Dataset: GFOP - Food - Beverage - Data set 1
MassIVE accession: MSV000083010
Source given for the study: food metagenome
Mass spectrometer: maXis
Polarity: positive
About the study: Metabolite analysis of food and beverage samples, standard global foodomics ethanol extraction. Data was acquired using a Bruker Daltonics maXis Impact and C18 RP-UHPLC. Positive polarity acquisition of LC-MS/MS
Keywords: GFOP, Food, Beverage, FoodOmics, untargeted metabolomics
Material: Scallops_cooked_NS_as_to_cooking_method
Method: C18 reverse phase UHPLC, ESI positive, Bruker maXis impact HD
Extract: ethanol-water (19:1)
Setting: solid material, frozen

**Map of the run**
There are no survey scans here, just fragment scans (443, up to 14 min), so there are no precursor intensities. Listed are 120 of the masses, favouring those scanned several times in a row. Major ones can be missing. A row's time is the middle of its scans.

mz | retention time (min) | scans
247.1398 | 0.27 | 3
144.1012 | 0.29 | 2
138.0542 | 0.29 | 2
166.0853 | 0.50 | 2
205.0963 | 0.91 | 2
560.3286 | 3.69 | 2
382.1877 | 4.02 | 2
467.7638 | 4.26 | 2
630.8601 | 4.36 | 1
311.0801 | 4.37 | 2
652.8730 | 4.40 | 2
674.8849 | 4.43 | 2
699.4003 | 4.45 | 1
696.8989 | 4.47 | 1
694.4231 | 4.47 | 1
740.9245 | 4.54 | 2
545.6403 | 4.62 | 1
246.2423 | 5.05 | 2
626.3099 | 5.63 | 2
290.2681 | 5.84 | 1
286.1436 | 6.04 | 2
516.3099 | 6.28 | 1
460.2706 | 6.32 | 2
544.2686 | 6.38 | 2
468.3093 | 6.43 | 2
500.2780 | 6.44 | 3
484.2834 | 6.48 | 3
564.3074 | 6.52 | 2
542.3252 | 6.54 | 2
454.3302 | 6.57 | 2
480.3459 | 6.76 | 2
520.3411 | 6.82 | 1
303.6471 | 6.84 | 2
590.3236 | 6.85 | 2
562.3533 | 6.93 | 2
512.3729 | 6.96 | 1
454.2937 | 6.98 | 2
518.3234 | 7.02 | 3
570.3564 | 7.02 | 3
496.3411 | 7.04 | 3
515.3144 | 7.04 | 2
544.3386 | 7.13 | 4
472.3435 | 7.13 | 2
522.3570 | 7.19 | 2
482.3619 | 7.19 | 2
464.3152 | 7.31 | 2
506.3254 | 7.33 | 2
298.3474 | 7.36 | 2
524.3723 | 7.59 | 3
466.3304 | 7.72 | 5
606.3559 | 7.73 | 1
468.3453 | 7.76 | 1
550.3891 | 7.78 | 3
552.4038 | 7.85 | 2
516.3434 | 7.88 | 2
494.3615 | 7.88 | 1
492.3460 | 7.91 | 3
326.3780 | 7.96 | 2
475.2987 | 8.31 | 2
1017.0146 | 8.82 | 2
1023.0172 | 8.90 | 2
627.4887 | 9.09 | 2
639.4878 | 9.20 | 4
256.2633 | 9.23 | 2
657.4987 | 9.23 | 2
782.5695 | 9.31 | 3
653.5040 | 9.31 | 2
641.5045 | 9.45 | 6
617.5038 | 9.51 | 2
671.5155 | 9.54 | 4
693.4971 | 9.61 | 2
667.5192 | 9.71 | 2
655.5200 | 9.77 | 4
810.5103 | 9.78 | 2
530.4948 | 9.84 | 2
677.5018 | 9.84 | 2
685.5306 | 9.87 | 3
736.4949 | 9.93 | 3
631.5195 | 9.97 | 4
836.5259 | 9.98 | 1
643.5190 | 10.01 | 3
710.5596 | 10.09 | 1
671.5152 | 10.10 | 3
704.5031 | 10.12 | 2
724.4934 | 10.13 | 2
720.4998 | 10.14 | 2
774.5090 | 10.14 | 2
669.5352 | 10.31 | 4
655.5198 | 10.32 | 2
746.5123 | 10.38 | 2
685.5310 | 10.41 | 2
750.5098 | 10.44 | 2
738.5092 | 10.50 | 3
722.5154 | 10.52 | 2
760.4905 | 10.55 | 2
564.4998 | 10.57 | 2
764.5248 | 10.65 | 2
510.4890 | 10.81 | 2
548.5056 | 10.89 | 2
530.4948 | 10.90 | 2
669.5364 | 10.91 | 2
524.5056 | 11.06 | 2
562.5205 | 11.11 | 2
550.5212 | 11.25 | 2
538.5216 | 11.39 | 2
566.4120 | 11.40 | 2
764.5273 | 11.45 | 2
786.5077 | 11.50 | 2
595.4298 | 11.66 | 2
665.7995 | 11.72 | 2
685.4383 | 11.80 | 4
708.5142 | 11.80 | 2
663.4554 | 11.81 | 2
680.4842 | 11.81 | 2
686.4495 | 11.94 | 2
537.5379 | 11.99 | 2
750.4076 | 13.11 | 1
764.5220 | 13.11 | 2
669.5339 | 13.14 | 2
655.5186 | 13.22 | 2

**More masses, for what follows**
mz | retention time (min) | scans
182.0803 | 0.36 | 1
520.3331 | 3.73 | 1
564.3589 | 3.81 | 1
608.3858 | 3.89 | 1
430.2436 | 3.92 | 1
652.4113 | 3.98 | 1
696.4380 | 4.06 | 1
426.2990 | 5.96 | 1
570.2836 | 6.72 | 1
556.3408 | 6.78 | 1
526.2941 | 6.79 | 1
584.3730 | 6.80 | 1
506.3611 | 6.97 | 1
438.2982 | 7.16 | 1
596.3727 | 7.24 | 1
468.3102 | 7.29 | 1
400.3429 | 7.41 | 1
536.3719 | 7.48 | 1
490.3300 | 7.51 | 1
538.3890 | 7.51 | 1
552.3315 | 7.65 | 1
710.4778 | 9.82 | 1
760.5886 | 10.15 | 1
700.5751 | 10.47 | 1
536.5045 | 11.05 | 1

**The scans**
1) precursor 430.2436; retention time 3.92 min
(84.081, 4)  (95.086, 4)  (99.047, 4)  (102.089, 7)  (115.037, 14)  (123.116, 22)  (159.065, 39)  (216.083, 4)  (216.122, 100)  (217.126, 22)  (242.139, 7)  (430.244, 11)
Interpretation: [M+H]+ of C21H35NO8, probably COC(=O)CCC(=O)OCCN1C(C)(C)CC(OC(=O)CCC(=O)OC)CC1(C)C.
Annotated peaks: m/z 430.244 precursor; m/z 216.122 C10H18NO4+; m/z 159.065 C7H11O4+ (piece *CCOC(=O)CCC(=O)OC); m/z 123.116 C9H15+; m/z 84.081 C5H10N+ tetrahydropyridinium (piperidine type)
Possible structures for C21H35NO8 [M+H]+ (probability): 0.78 COC(=O)CCC(=O)OCCN1C(C)(C)CC(OC(=O)CCC(=O)OC)CC1(C)C; 0.22 other

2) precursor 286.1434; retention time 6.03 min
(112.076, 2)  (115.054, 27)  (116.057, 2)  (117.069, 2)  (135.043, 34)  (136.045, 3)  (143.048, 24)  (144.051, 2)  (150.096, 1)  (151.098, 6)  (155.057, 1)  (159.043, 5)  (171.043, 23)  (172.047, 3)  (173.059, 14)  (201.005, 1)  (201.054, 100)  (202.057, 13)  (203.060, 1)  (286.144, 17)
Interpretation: Putatively Piperine (C17H19NO3, [M+H]+): C1Oc2ccc(C=CC=CC(=O)N3CCCCC3)cc2O1 No standard was run, so an isomer is possible.
Annotated peaks: m/z 286.144 precursor; m/z 201.054 C12H9O3+ (piece *C(=O)C=CC=Cc1ccc2c(c1)OCO2); m/z 173.059 C11H9O2+ (piece *C=CC=Cc1ccc2c(c1)OCO2); m/z 171.043 C11H7O2+ (C6H13NO lost); m/z 159.043 C10H7O2+ (C7H13NO lost); m/z 143.048 C10H7O+ (C7H13NO2 lost); m/z 135.043 C8H7O2+ (C9H13NO lost); m/z 117.069 C9H9+ (C8H11NO3 lost); m/z 115.054 C9H7+ (C8H13NO3 lost); m/z 112.076 C6H10NO+ (piece *C(=O)N1CCCCC1)

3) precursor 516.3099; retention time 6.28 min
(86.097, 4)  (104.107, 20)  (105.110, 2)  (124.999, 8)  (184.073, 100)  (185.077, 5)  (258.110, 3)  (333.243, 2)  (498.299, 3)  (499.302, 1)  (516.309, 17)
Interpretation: Fragments are those of a lysophosphatidylcholine. Mass fits LPC 18:4, C26H46NO7P, as [M+H]+. The chain is known only by its carbons and double bonds.
Annotated peaks: m/z 516.309 precursor; m/z 184.073 C5H15NO4P+; m/z 124.999 C2H6O4P+; m/z 104.107 C5H14NO+; m/z 86.097 C5H12N+

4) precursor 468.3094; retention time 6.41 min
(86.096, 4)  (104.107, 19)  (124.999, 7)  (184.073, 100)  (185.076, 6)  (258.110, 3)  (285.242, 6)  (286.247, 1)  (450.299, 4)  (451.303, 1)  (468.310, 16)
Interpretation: lysophosphatidylcholine; LPC 14:0; C22H46NO7P; [M+H]+.
Annotated peaks: m/z 468.310 precursor; m/z 285.242 C17H33O3+ (C5H14NO4P lost); m/z 184.073 C5H15NO4P+; m/z 124.999 C2H6O4P+; m/z 104.107 C5H14NO+

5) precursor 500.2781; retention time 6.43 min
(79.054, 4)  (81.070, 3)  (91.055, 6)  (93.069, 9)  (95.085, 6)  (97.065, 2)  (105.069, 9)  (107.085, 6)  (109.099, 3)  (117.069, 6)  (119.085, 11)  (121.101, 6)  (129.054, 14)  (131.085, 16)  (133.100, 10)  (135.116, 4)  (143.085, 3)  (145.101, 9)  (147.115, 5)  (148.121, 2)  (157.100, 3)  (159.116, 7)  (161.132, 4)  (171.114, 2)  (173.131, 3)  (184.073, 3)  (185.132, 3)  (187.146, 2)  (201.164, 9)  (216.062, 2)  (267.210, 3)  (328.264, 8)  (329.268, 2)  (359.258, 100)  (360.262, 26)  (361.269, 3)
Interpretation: [M+H]+ of LPE 20:5, C25H42NO7P (rule-based lipid annotation).
Annotated peaks: m/z 359.258 C23H35O3+ (C2H8NO4P lost); m/z 328.264 C22H34NO+ (C3H9O6P lost); m/z 161.132 C12H17+; m/z 159.116 C12H15+; m/z 145.101 C11H13+; m/z 135.116 C10H15+; m/z 133.100 C10H13+; m/z 131.085 C10H11+; m/z 129.054 C6H9O3+; m/z 121.101 C9H13+; m/z 119.085 C9H11+; m/z 117.069 C9H9+; m/z 107.085 C8H11+; m/z 105.069 C8H9+; m/z 95.085 C7H11+; m/z 93.069 C7H9+; m/z 91.055 C7H7+

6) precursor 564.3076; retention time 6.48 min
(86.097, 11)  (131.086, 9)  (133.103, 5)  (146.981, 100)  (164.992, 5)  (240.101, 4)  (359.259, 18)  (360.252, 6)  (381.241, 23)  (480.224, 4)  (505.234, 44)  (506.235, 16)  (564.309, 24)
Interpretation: Probably LPC 20:5, C28H48NO7P, as [M+Na]+.
Annotated peaks: m/z 564.309 precursor; m/z 381.241 C25H33O3+; m/z 360.252 C22H34NO3+; m/z 240.101 C15H14NO2+; m/z 164.992 C2H7NaO5P+; m/z 146.981 C2H5NaO4P+; m/z 131.086 C10H11+; m/z 86.097 C5H12N+

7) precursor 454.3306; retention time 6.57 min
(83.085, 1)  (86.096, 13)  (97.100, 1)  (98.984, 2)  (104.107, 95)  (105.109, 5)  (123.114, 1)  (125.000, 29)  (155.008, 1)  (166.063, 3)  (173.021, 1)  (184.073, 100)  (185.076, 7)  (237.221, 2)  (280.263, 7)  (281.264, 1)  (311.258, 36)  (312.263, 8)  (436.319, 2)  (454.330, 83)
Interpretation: Probably LPC O-14:0, C22H48NO6P, as [M+H]+.
Annotated peaks: m/z 454.330 precursor; m/z 311.258 C19H35O3+; m/z 184.073 C5H15NO4P+; m/z 125.000 C2H6O4P+; m/z 104.107 C5H14NO+; m/z 86.096 C5H12N+

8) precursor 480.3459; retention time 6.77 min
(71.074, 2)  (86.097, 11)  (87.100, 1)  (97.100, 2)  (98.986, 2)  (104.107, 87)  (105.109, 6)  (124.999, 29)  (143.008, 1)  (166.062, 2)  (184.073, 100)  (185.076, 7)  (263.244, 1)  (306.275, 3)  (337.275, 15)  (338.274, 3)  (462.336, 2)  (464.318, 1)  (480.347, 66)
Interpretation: Tentative: LPC O-16:1 (C24H50NO6P, [M+H]+).
Annotated peaks: m/z 480.347 precursor; m/z 184.073 C5H15NO4P+; m/z 124.999 C2H6O4P+; m/z 104.107 C5H14NO+; m/z 86.097 C5H12N+

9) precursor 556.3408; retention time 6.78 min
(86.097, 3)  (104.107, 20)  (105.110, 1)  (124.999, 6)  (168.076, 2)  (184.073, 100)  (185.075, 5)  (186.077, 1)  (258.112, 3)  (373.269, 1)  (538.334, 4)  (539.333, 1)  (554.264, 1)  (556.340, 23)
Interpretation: Lipid: LPC 21:5 (C29H50NO7P, [M+H]+).
Annotated peaks: m/z 556.340 precursor; m/z 184.073 C5H15NO4P+; m/z 124.999 C2H6O4P+; m/z 104.107 C5H14NO+

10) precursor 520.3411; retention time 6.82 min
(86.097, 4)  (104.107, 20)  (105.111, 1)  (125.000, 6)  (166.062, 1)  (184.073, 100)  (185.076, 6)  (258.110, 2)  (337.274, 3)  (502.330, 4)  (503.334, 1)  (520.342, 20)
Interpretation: Lipid: LPC 18:2 (C26H50NO7P, [M+H]+).
Annotated peaks: m/z 520.342 precursor; m/z 502.330 C26H49NO6P+ (H2O lost); m/z 184.073 C5H15NO4P+; m/z 125.000 C2H6O4P+; m/z 104.107 C5H14NO+

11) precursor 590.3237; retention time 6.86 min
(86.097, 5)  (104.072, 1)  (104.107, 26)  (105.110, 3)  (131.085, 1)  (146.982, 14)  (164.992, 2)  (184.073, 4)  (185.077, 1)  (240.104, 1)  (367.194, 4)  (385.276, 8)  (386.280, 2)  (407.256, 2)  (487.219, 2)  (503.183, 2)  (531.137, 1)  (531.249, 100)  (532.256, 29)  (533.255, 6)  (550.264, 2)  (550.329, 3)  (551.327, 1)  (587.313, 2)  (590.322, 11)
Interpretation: Tentatively the lipid LPC 22:6 (C30H50NO7P, [M+Na]+).
Annotated peaks: m/z 590.322 precursor; m/z 532.256 C27H42NaO7P+•; m/z 531.249 C27H41NaO7P+ (C3H9N lost); m/z 146.982 C2H5NaO4P+; m/z 104.107 C5H14NO+; m/z 86.097 C5H12N+

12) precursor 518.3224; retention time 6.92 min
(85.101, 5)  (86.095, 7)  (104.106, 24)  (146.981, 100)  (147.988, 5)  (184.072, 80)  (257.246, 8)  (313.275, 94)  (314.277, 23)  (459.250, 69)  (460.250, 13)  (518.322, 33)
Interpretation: C24H50NO7P, [M+Na]+: LPC 16:0 or an isomer (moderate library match).
Annotated peaks: m/z 518.322 precursor; m/z 313.275 C22H35N+•; m/z 146.981 C2H5NaO4P+; m/z 104.106 C5H14NO+; m/z 85.101 C6H13+

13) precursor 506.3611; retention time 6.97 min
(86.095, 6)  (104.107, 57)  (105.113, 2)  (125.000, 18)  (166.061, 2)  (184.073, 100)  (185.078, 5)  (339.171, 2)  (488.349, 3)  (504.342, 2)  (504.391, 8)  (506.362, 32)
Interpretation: Tentatively the lipid LPC O-18:2 (C26H52NO6P, [M+H]+).
Annotated peaks: m/z 506.362 precursor; m/z 184.073 C5H15NO4P+; m/z 125.000 C2H6O4P+; m/z 104.107 C5H14NO+

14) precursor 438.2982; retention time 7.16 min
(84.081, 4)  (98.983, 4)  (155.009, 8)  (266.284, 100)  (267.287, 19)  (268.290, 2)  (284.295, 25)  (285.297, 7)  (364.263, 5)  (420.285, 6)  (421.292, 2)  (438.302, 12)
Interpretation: Lipid LPE O-16:1 (C21H44NO6P, [M+H]+), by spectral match. The chain is known only by its carbons and double bonds.
Annotated peaks: m/z 420.285 C21H43NO5P+ (H2O lost); m/z 284.295 C18H38NO+ (C3H7O5P lost); m/z 266.284 C18H36N+ (C3H9O6P lost); m/z 98.983 H4O4P+; m/z 84.081 C5H10N+

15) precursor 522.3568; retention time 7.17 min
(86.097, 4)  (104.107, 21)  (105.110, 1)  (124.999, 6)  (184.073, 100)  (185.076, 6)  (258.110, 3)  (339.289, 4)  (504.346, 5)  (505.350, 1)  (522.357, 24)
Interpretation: Lipid: LPC 18:1 (C26H52NO7P, [M+H]+). Double-bond position and branching are not determined.
Annotated peaks: m/z 522.357 precursor; m/z 184.073 C5H15NO4P+; m/z 124.999 C2H6O4P+; m/z 104.107 C5H14NO+

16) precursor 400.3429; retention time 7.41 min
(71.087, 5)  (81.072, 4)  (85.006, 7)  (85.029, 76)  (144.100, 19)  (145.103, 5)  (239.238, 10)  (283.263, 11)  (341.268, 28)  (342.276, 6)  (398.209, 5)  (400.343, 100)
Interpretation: Lipid: CAR 16:0 (C23H45NO4, [M+H]+). Branching and the place of the chain on the backbone are not determined.
Annotated peaks: m/z 400.343 precursor; m/z 341.268 C20H37O4+ (C3H9N lost); m/z 283.263 C18H35O2+ (C5H11NO2 lost); m/z 85.029 C4H5O2+

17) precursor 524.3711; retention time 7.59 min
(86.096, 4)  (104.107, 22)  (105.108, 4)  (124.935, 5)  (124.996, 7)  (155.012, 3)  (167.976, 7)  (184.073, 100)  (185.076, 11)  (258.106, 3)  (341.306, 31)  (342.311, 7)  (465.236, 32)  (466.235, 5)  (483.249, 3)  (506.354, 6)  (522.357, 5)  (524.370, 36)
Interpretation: [M+H]+ of LPC 18:0, C26H54NO7P (rule-based lipid annotation).
Annotated peaks: m/z 524.370 precursor; m/z 341.306 C24H39N+•; m/z 184.073 C5H15NO4P+; m/z 104.107 C5H14NO+; m/z 86.096 C5H12N+

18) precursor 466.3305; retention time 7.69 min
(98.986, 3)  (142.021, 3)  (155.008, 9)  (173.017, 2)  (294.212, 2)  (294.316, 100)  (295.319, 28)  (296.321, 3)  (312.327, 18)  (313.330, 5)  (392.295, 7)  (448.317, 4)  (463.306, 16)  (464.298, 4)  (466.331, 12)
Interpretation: C23H48NO6P, seen as [M+H]+: LPE O-18:1.
Annotated peaks: m/z 466.331 precursor; m/z 448.317 C23H47NO5P+ (H2O lost); m/z 294.316 C20H40N+ (C3H9O6P lost)

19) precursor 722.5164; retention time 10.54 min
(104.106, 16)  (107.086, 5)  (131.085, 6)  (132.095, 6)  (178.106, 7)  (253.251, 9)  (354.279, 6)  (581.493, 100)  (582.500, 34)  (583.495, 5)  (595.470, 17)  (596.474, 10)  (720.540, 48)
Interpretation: Tentatively the lipid PE O-36:6 (C41H72NO7P, [M+H]+).
Annotated peaks: m/z 582.500 C35H69NO3P+ (C6H4O4 lost); m/z 581.493 C39H65O3+ (C2H8NO4P lost); m/z 354.279 C24H36NO+; m/z 253.251 C17H33O+; m/z 178.106 C7H16NO4+; m/z 131.085 C10H11+; m/z 107.086 C8H11+; m/z 104.106 C5H14NO+

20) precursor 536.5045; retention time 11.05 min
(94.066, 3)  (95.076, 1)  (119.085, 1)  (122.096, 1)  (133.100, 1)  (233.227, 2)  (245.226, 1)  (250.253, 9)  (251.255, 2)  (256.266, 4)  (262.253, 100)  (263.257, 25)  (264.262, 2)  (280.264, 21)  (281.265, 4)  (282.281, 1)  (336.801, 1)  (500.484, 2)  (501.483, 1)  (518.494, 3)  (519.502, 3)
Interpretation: Tentatively the lipid Cer 34:2;O2 (C34H65NO3, [M+H]+).
Annotated peaks: m/z 280.264 C18H34NO+; m/z 262.253 C18H32N+

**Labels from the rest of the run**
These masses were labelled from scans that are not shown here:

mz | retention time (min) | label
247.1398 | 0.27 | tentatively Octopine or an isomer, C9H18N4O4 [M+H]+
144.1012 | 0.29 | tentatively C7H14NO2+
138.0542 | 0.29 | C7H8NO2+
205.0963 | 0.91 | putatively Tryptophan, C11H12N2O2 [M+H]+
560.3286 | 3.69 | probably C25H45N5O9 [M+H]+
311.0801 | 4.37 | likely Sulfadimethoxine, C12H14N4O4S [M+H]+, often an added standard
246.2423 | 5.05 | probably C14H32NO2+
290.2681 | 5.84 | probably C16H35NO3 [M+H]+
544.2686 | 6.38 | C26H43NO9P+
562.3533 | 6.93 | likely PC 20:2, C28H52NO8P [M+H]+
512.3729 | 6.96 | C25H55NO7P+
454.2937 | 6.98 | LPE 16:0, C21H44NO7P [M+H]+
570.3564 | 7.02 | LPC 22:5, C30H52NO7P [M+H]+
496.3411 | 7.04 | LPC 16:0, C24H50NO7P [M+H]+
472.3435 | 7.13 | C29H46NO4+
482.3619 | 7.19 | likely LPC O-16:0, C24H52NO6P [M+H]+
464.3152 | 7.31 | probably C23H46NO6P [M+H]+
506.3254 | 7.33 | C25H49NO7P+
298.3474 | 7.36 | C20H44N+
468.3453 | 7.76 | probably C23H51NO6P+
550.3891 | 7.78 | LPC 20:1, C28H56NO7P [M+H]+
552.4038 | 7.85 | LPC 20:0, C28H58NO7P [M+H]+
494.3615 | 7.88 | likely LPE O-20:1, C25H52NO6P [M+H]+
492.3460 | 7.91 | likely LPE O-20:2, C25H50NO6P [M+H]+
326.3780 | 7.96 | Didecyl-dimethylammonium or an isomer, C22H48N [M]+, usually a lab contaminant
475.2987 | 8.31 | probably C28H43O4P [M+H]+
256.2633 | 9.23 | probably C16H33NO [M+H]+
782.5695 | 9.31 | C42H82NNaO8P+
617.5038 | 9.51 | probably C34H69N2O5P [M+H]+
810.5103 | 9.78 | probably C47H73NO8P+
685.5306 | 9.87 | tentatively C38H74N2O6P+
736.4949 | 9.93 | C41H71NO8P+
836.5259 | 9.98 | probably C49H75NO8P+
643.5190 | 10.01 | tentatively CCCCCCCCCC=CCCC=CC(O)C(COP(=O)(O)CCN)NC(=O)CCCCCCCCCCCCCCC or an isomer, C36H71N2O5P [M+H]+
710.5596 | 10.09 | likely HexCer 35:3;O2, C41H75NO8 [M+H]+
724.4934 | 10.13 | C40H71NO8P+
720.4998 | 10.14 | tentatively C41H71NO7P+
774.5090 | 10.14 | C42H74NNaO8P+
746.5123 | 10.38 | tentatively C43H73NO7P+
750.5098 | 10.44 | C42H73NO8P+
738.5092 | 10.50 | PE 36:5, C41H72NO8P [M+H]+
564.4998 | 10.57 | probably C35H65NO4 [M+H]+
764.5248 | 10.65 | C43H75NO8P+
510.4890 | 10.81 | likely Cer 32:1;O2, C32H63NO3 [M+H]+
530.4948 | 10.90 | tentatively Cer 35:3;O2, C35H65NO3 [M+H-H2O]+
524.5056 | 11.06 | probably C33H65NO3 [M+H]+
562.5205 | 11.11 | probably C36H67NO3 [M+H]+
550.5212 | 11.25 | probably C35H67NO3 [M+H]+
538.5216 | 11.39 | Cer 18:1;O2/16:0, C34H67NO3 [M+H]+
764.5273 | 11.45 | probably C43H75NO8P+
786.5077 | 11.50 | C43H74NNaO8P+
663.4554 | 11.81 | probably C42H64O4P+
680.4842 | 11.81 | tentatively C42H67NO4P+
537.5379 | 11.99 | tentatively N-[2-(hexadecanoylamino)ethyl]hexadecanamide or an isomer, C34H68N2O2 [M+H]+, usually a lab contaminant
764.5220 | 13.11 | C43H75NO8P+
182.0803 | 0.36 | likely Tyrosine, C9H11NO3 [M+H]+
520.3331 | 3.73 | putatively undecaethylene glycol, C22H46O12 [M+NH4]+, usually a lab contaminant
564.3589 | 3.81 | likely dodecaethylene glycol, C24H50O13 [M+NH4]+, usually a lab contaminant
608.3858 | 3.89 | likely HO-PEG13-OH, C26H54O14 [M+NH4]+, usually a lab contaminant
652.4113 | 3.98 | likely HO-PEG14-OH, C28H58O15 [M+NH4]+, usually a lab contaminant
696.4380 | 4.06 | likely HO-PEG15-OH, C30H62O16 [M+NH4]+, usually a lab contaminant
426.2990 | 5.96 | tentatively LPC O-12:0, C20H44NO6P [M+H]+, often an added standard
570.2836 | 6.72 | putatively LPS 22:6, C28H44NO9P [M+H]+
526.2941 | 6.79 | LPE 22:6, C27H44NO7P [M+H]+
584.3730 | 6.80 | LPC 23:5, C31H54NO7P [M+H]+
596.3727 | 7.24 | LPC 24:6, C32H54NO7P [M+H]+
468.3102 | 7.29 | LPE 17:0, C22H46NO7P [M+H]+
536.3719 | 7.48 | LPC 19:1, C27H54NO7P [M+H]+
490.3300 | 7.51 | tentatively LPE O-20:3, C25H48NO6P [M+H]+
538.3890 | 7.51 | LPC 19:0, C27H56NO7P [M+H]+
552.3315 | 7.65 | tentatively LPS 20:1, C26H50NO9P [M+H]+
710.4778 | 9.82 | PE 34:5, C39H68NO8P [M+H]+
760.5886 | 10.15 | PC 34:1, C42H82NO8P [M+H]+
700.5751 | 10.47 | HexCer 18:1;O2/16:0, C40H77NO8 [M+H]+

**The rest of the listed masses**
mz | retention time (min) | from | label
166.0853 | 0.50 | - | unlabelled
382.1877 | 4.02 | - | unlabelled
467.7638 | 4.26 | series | likely an ethoxylated polymer, one of a series with steps of C2H4O
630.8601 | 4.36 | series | likely an ethoxylated polymer, one of a series with steps of C2H4O
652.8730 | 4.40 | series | likely an ethoxylated polymer, one of a series with steps of C2H4O
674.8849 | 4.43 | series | likely an ethoxylated polymer, one of a series with steps of C2H4O
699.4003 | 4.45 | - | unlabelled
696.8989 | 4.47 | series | likely an ethoxylated polymer, one of a series with steps of C2H4O
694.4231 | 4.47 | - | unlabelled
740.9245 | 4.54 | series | likely an ethoxylated polymer, one of a series with steps of C2H4O
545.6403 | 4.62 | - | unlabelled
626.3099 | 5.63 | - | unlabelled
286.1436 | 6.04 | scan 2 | putatively Piperine, C17H19NO3 [M+H]+
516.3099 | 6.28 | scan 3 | LPC 18:4, C26H46NO7P [M+H]+
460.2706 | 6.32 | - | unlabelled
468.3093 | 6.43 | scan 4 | LPC 14:0, C22H46NO7P [M+H]+
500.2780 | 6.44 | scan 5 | LPE 20:5, C25H42NO7P [M+H]+
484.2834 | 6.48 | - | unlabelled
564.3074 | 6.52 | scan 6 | likely LPC 20:5, C28H48NO7P [M+Na]+
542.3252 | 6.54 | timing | probably [M+H]+ of the molecule that gives 564.3074 (likely LPC 20:5)
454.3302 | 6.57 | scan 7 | likely LPC O-14:0, C22H48NO6P [M+H]+
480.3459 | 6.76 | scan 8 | tentatively LPC O-16:1 or an isomer, C24H50NO6P [M+H]+
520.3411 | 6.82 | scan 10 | LPC 18:2, C26H50NO7P [M+H]+
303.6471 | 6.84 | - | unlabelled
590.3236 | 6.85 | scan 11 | tentatively LPC 22:6, C30H50NO7P [M+Na]+
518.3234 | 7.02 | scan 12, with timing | probably [M+Na]+ of the molecule that gives 496.3411 (LPC 16:0)
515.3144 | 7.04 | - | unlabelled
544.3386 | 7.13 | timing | probably [M+Na]+ of the molecule that gives 522.3570 (LPC 18:1)
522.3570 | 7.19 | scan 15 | LPC 18:1, C26H52NO7P [M+H]+
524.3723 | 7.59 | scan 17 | LPC 18:0, C26H54NO7P [M+H]+
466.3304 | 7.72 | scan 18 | putatively LPE O-18:1, C23H48NO6P [M+H]+
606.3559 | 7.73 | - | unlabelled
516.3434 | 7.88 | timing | probably [M+Na]+ of the molecule that gives 494.3615 (likely LPE O-20:1)
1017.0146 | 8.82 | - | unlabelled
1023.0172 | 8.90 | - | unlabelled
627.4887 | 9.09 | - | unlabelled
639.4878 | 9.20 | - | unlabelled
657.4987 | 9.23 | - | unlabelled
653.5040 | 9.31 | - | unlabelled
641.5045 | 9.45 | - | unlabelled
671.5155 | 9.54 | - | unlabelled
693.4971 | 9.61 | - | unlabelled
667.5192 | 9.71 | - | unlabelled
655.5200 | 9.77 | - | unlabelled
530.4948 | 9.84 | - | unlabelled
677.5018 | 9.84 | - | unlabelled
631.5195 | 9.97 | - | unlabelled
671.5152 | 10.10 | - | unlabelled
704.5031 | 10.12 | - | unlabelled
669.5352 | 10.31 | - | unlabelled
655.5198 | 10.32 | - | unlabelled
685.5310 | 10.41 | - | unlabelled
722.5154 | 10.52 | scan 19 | tentatively PE O-36:6, C41H72NO7P [M+H]+
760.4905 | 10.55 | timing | probably [M+Na]+ of the molecule that gives 738.5092 (PE 36:5)
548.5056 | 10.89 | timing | probably [M+H]+ of the molecule that gives 530.4948 (tentatively Cer 35:3;O2)
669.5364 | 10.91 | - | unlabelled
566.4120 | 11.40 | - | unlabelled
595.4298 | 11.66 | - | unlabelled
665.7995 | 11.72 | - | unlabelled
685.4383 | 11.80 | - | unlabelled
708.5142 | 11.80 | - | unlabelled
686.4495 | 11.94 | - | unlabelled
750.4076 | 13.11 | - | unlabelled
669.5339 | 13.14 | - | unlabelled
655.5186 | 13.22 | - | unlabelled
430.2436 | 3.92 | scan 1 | likely COC(=O)CCC(=O)OCCN1C(C)(C)CC(OC(=O)CCC(=O)OC)CC1(C)C, C21H35NO8 [M+H]+, usually a lab contaminant
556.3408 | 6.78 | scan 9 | LPC 21:5, C29H50NO7P [M+H]+
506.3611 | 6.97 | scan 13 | tentatively LPC O-18:2, C26H52NO6P [M+H]+
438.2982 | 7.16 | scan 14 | putatively LPE O-16:1, C21H44NO6P [M+H]+
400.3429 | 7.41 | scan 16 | CAR 16:0, C23H45NO4 [M+H]+
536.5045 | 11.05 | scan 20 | tentatively Cer 34:2;O2, C34H65NO3 [M+H]+

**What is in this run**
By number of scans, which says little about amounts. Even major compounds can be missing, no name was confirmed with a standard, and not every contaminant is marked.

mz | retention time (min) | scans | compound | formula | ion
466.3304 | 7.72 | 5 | putatively LPE O-18:1 | C23H48NO6P | [M+H]+
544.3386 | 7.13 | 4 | LPC 18:1 | C26H52NO7P | probably [M+Na]+
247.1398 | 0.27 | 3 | tentatively Octopine or an isomer | C9H18N4O4 | [M+H]+
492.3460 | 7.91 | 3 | likely LPE O-20:2 | C25H50NO6P | [M+H]+
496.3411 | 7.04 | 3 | LPC 16:0 | C24H50NO7P | [M+H]+
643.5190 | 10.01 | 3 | tentatively CCCCCCCCCC=CCCC=CC(O)C(COP(=O)(O)CCN)NC(=O)CCCCCCCCCCCCCCC or an isomer | C36H71N2O5P | [M+H]+
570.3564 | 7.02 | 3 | LPC 22:5 | C30H52NO7P | [M+H]+
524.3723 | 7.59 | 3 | LPC 18:0 | C26H54NO7P | [M+H]+
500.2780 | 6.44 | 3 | LPE 20:5 | C25H42NO7P | [M+H]+
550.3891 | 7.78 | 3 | LPC 20:1 | C28H56NO7P | [M+H]+
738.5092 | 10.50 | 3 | PE 36:5 | C41H72NO8P | [M+H]+
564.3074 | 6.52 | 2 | likely LPC 20:5 | C28H48NO7P | [M+Na]+
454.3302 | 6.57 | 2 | likely LPC O-14:0 | C22H48NO6P | [M+H]+
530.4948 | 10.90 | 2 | tentatively Cer 35:3;O2 | C35H65NO3 | [M+H-H2O]+
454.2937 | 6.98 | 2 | LPE 16:0 | C21H44NO7P | [M+H]+
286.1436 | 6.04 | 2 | putatively Piperine | C17H19NO3 | [M+H]+
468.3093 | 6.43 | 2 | LPC 14:0 | C22H46NO7P | [M+H]+
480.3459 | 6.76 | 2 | tentatively LPC O-16:1 or an isomer | C24H50NO6P | [M+H]+
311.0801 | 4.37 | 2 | likely Sulfadimethoxine, often an added standard | C12H14N4O4S | [M+H]+
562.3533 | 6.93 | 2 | likely PC 20:2 | C28H52NO8P | [M+H]+
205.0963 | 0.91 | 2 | putatively Tryptophan | C11H12N2O2 | [M+H]+
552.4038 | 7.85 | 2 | LPC 20:0 | C28H58NO7P | [M+H]+
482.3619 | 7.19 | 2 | likely LPC O-16:0 | C24H52NO6P | [M+H]+
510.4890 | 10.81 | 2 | likely Cer 32:1;O2 | C32H63NO3 | [M+H]+
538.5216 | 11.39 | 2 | Cer 18:1;O2/16:0 | C34H67NO3 | [M+H]+
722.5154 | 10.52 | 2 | tentatively PE O-36:6 | C41H72NO7P | [M+H]+
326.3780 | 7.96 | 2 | Didecyl-dimethylammonium or an isomer, usually a lab contaminant | C22H48N | [M]+
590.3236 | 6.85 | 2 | tentatively LPC 22:6 | C30H50NO7P | [M+Na]+
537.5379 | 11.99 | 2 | tentatively N-[2-(hexadecanoylamino)ethyl]hexadecanamide or an isomer, usually a lab contaminant | C34H68N2O2 | [M+H]+
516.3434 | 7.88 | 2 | likely LPE O-20:1 | C25H52NO6P | probably [M+Na]+
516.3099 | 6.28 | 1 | LPC 18:4 | C26H46NO7P | [M+H]+
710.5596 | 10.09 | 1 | likely HexCer 35:3;O2 | C41H75NO8 | [M+H]+
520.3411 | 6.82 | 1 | LPC 18:2 | C26H50NO7P | [M+H]+
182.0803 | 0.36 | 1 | likely Tyrosine | C9H11NO3 | [M+H]+
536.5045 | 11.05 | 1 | tentatively Cer 34:2;O2 | C34H65NO3 | [M+H]+
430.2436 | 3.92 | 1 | likely COC(=O)CCC(=O)OCCN1C(C)(C)CC(OC(=O)CCC(=O)OC)CC1(C)C, usually a lab contaminant | C21H35NO8 | [M+H]+
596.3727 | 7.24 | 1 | LPC 24:6 | C32H54NO7P | [M+H]+
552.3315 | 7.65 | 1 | tentatively LPS 20:1 | C26H50NO9P | [M+H]+
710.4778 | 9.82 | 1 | PE 34:5 | C39H68NO8P | [M+H]+
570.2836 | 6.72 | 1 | putatively LPS 22:6 | C28H44NO9P | [M+H]+
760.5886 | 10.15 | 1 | PC 34:1 | C42H82NO8P | [M+H]+
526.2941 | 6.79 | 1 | LPE 22:6 | C27H44NO7P | [M+H]+
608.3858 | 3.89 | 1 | likely HO-PEG13-OH, usually a lab contaminant | C26H54O14 | [M+NH4]+
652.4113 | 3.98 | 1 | likely HO-PEG14-OH, usually a lab contaminant | C28H58O15 | [M+NH4]+
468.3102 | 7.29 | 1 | LPE 17:0 | C22H46NO7P | [M+H]+
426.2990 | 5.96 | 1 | tentatively LPC O-12:0, often an added standard | C20H44NO6P | [M+H]+
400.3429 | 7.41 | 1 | CAR 16:0 | C23H45NO4 | [M+H]+
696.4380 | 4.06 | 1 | likely HO-PEG15-OH, usually a lab contaminant | C30H62O16 | [M+NH4]+
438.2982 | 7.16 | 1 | putatively LPE O-16:1 | C21H44NO6P | [M+H]+
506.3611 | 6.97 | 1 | tentatively LPC O-18:2 | C26H52NO6P | [M+H]+
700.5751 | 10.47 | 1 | HexCer 18:1;O2/16:0 | C40H77NO8 | [M+H]+
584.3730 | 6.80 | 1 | LPC 23:5 | C31H54NO7P | [M+H]+
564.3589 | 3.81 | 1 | likely dodecaethylene glycol, usually a lab contaminant | C24H50O13 | [M+NH4]+
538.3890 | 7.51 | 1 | LPC 19:0 | C27H56NO7P | [M+H]+
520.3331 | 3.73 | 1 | putatively undecaethylene glycol, usually a lab contaminant | C22H46O12 | [M+NH4]+
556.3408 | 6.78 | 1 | LPC 21:5 | C29H50NO7P | [M+H]+
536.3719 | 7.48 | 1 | LPC 19:1 | C27H54NO7P | [M+H]+
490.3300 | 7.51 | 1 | tentatively LPE O-20:3 | C25H48NO6P | [M+H]+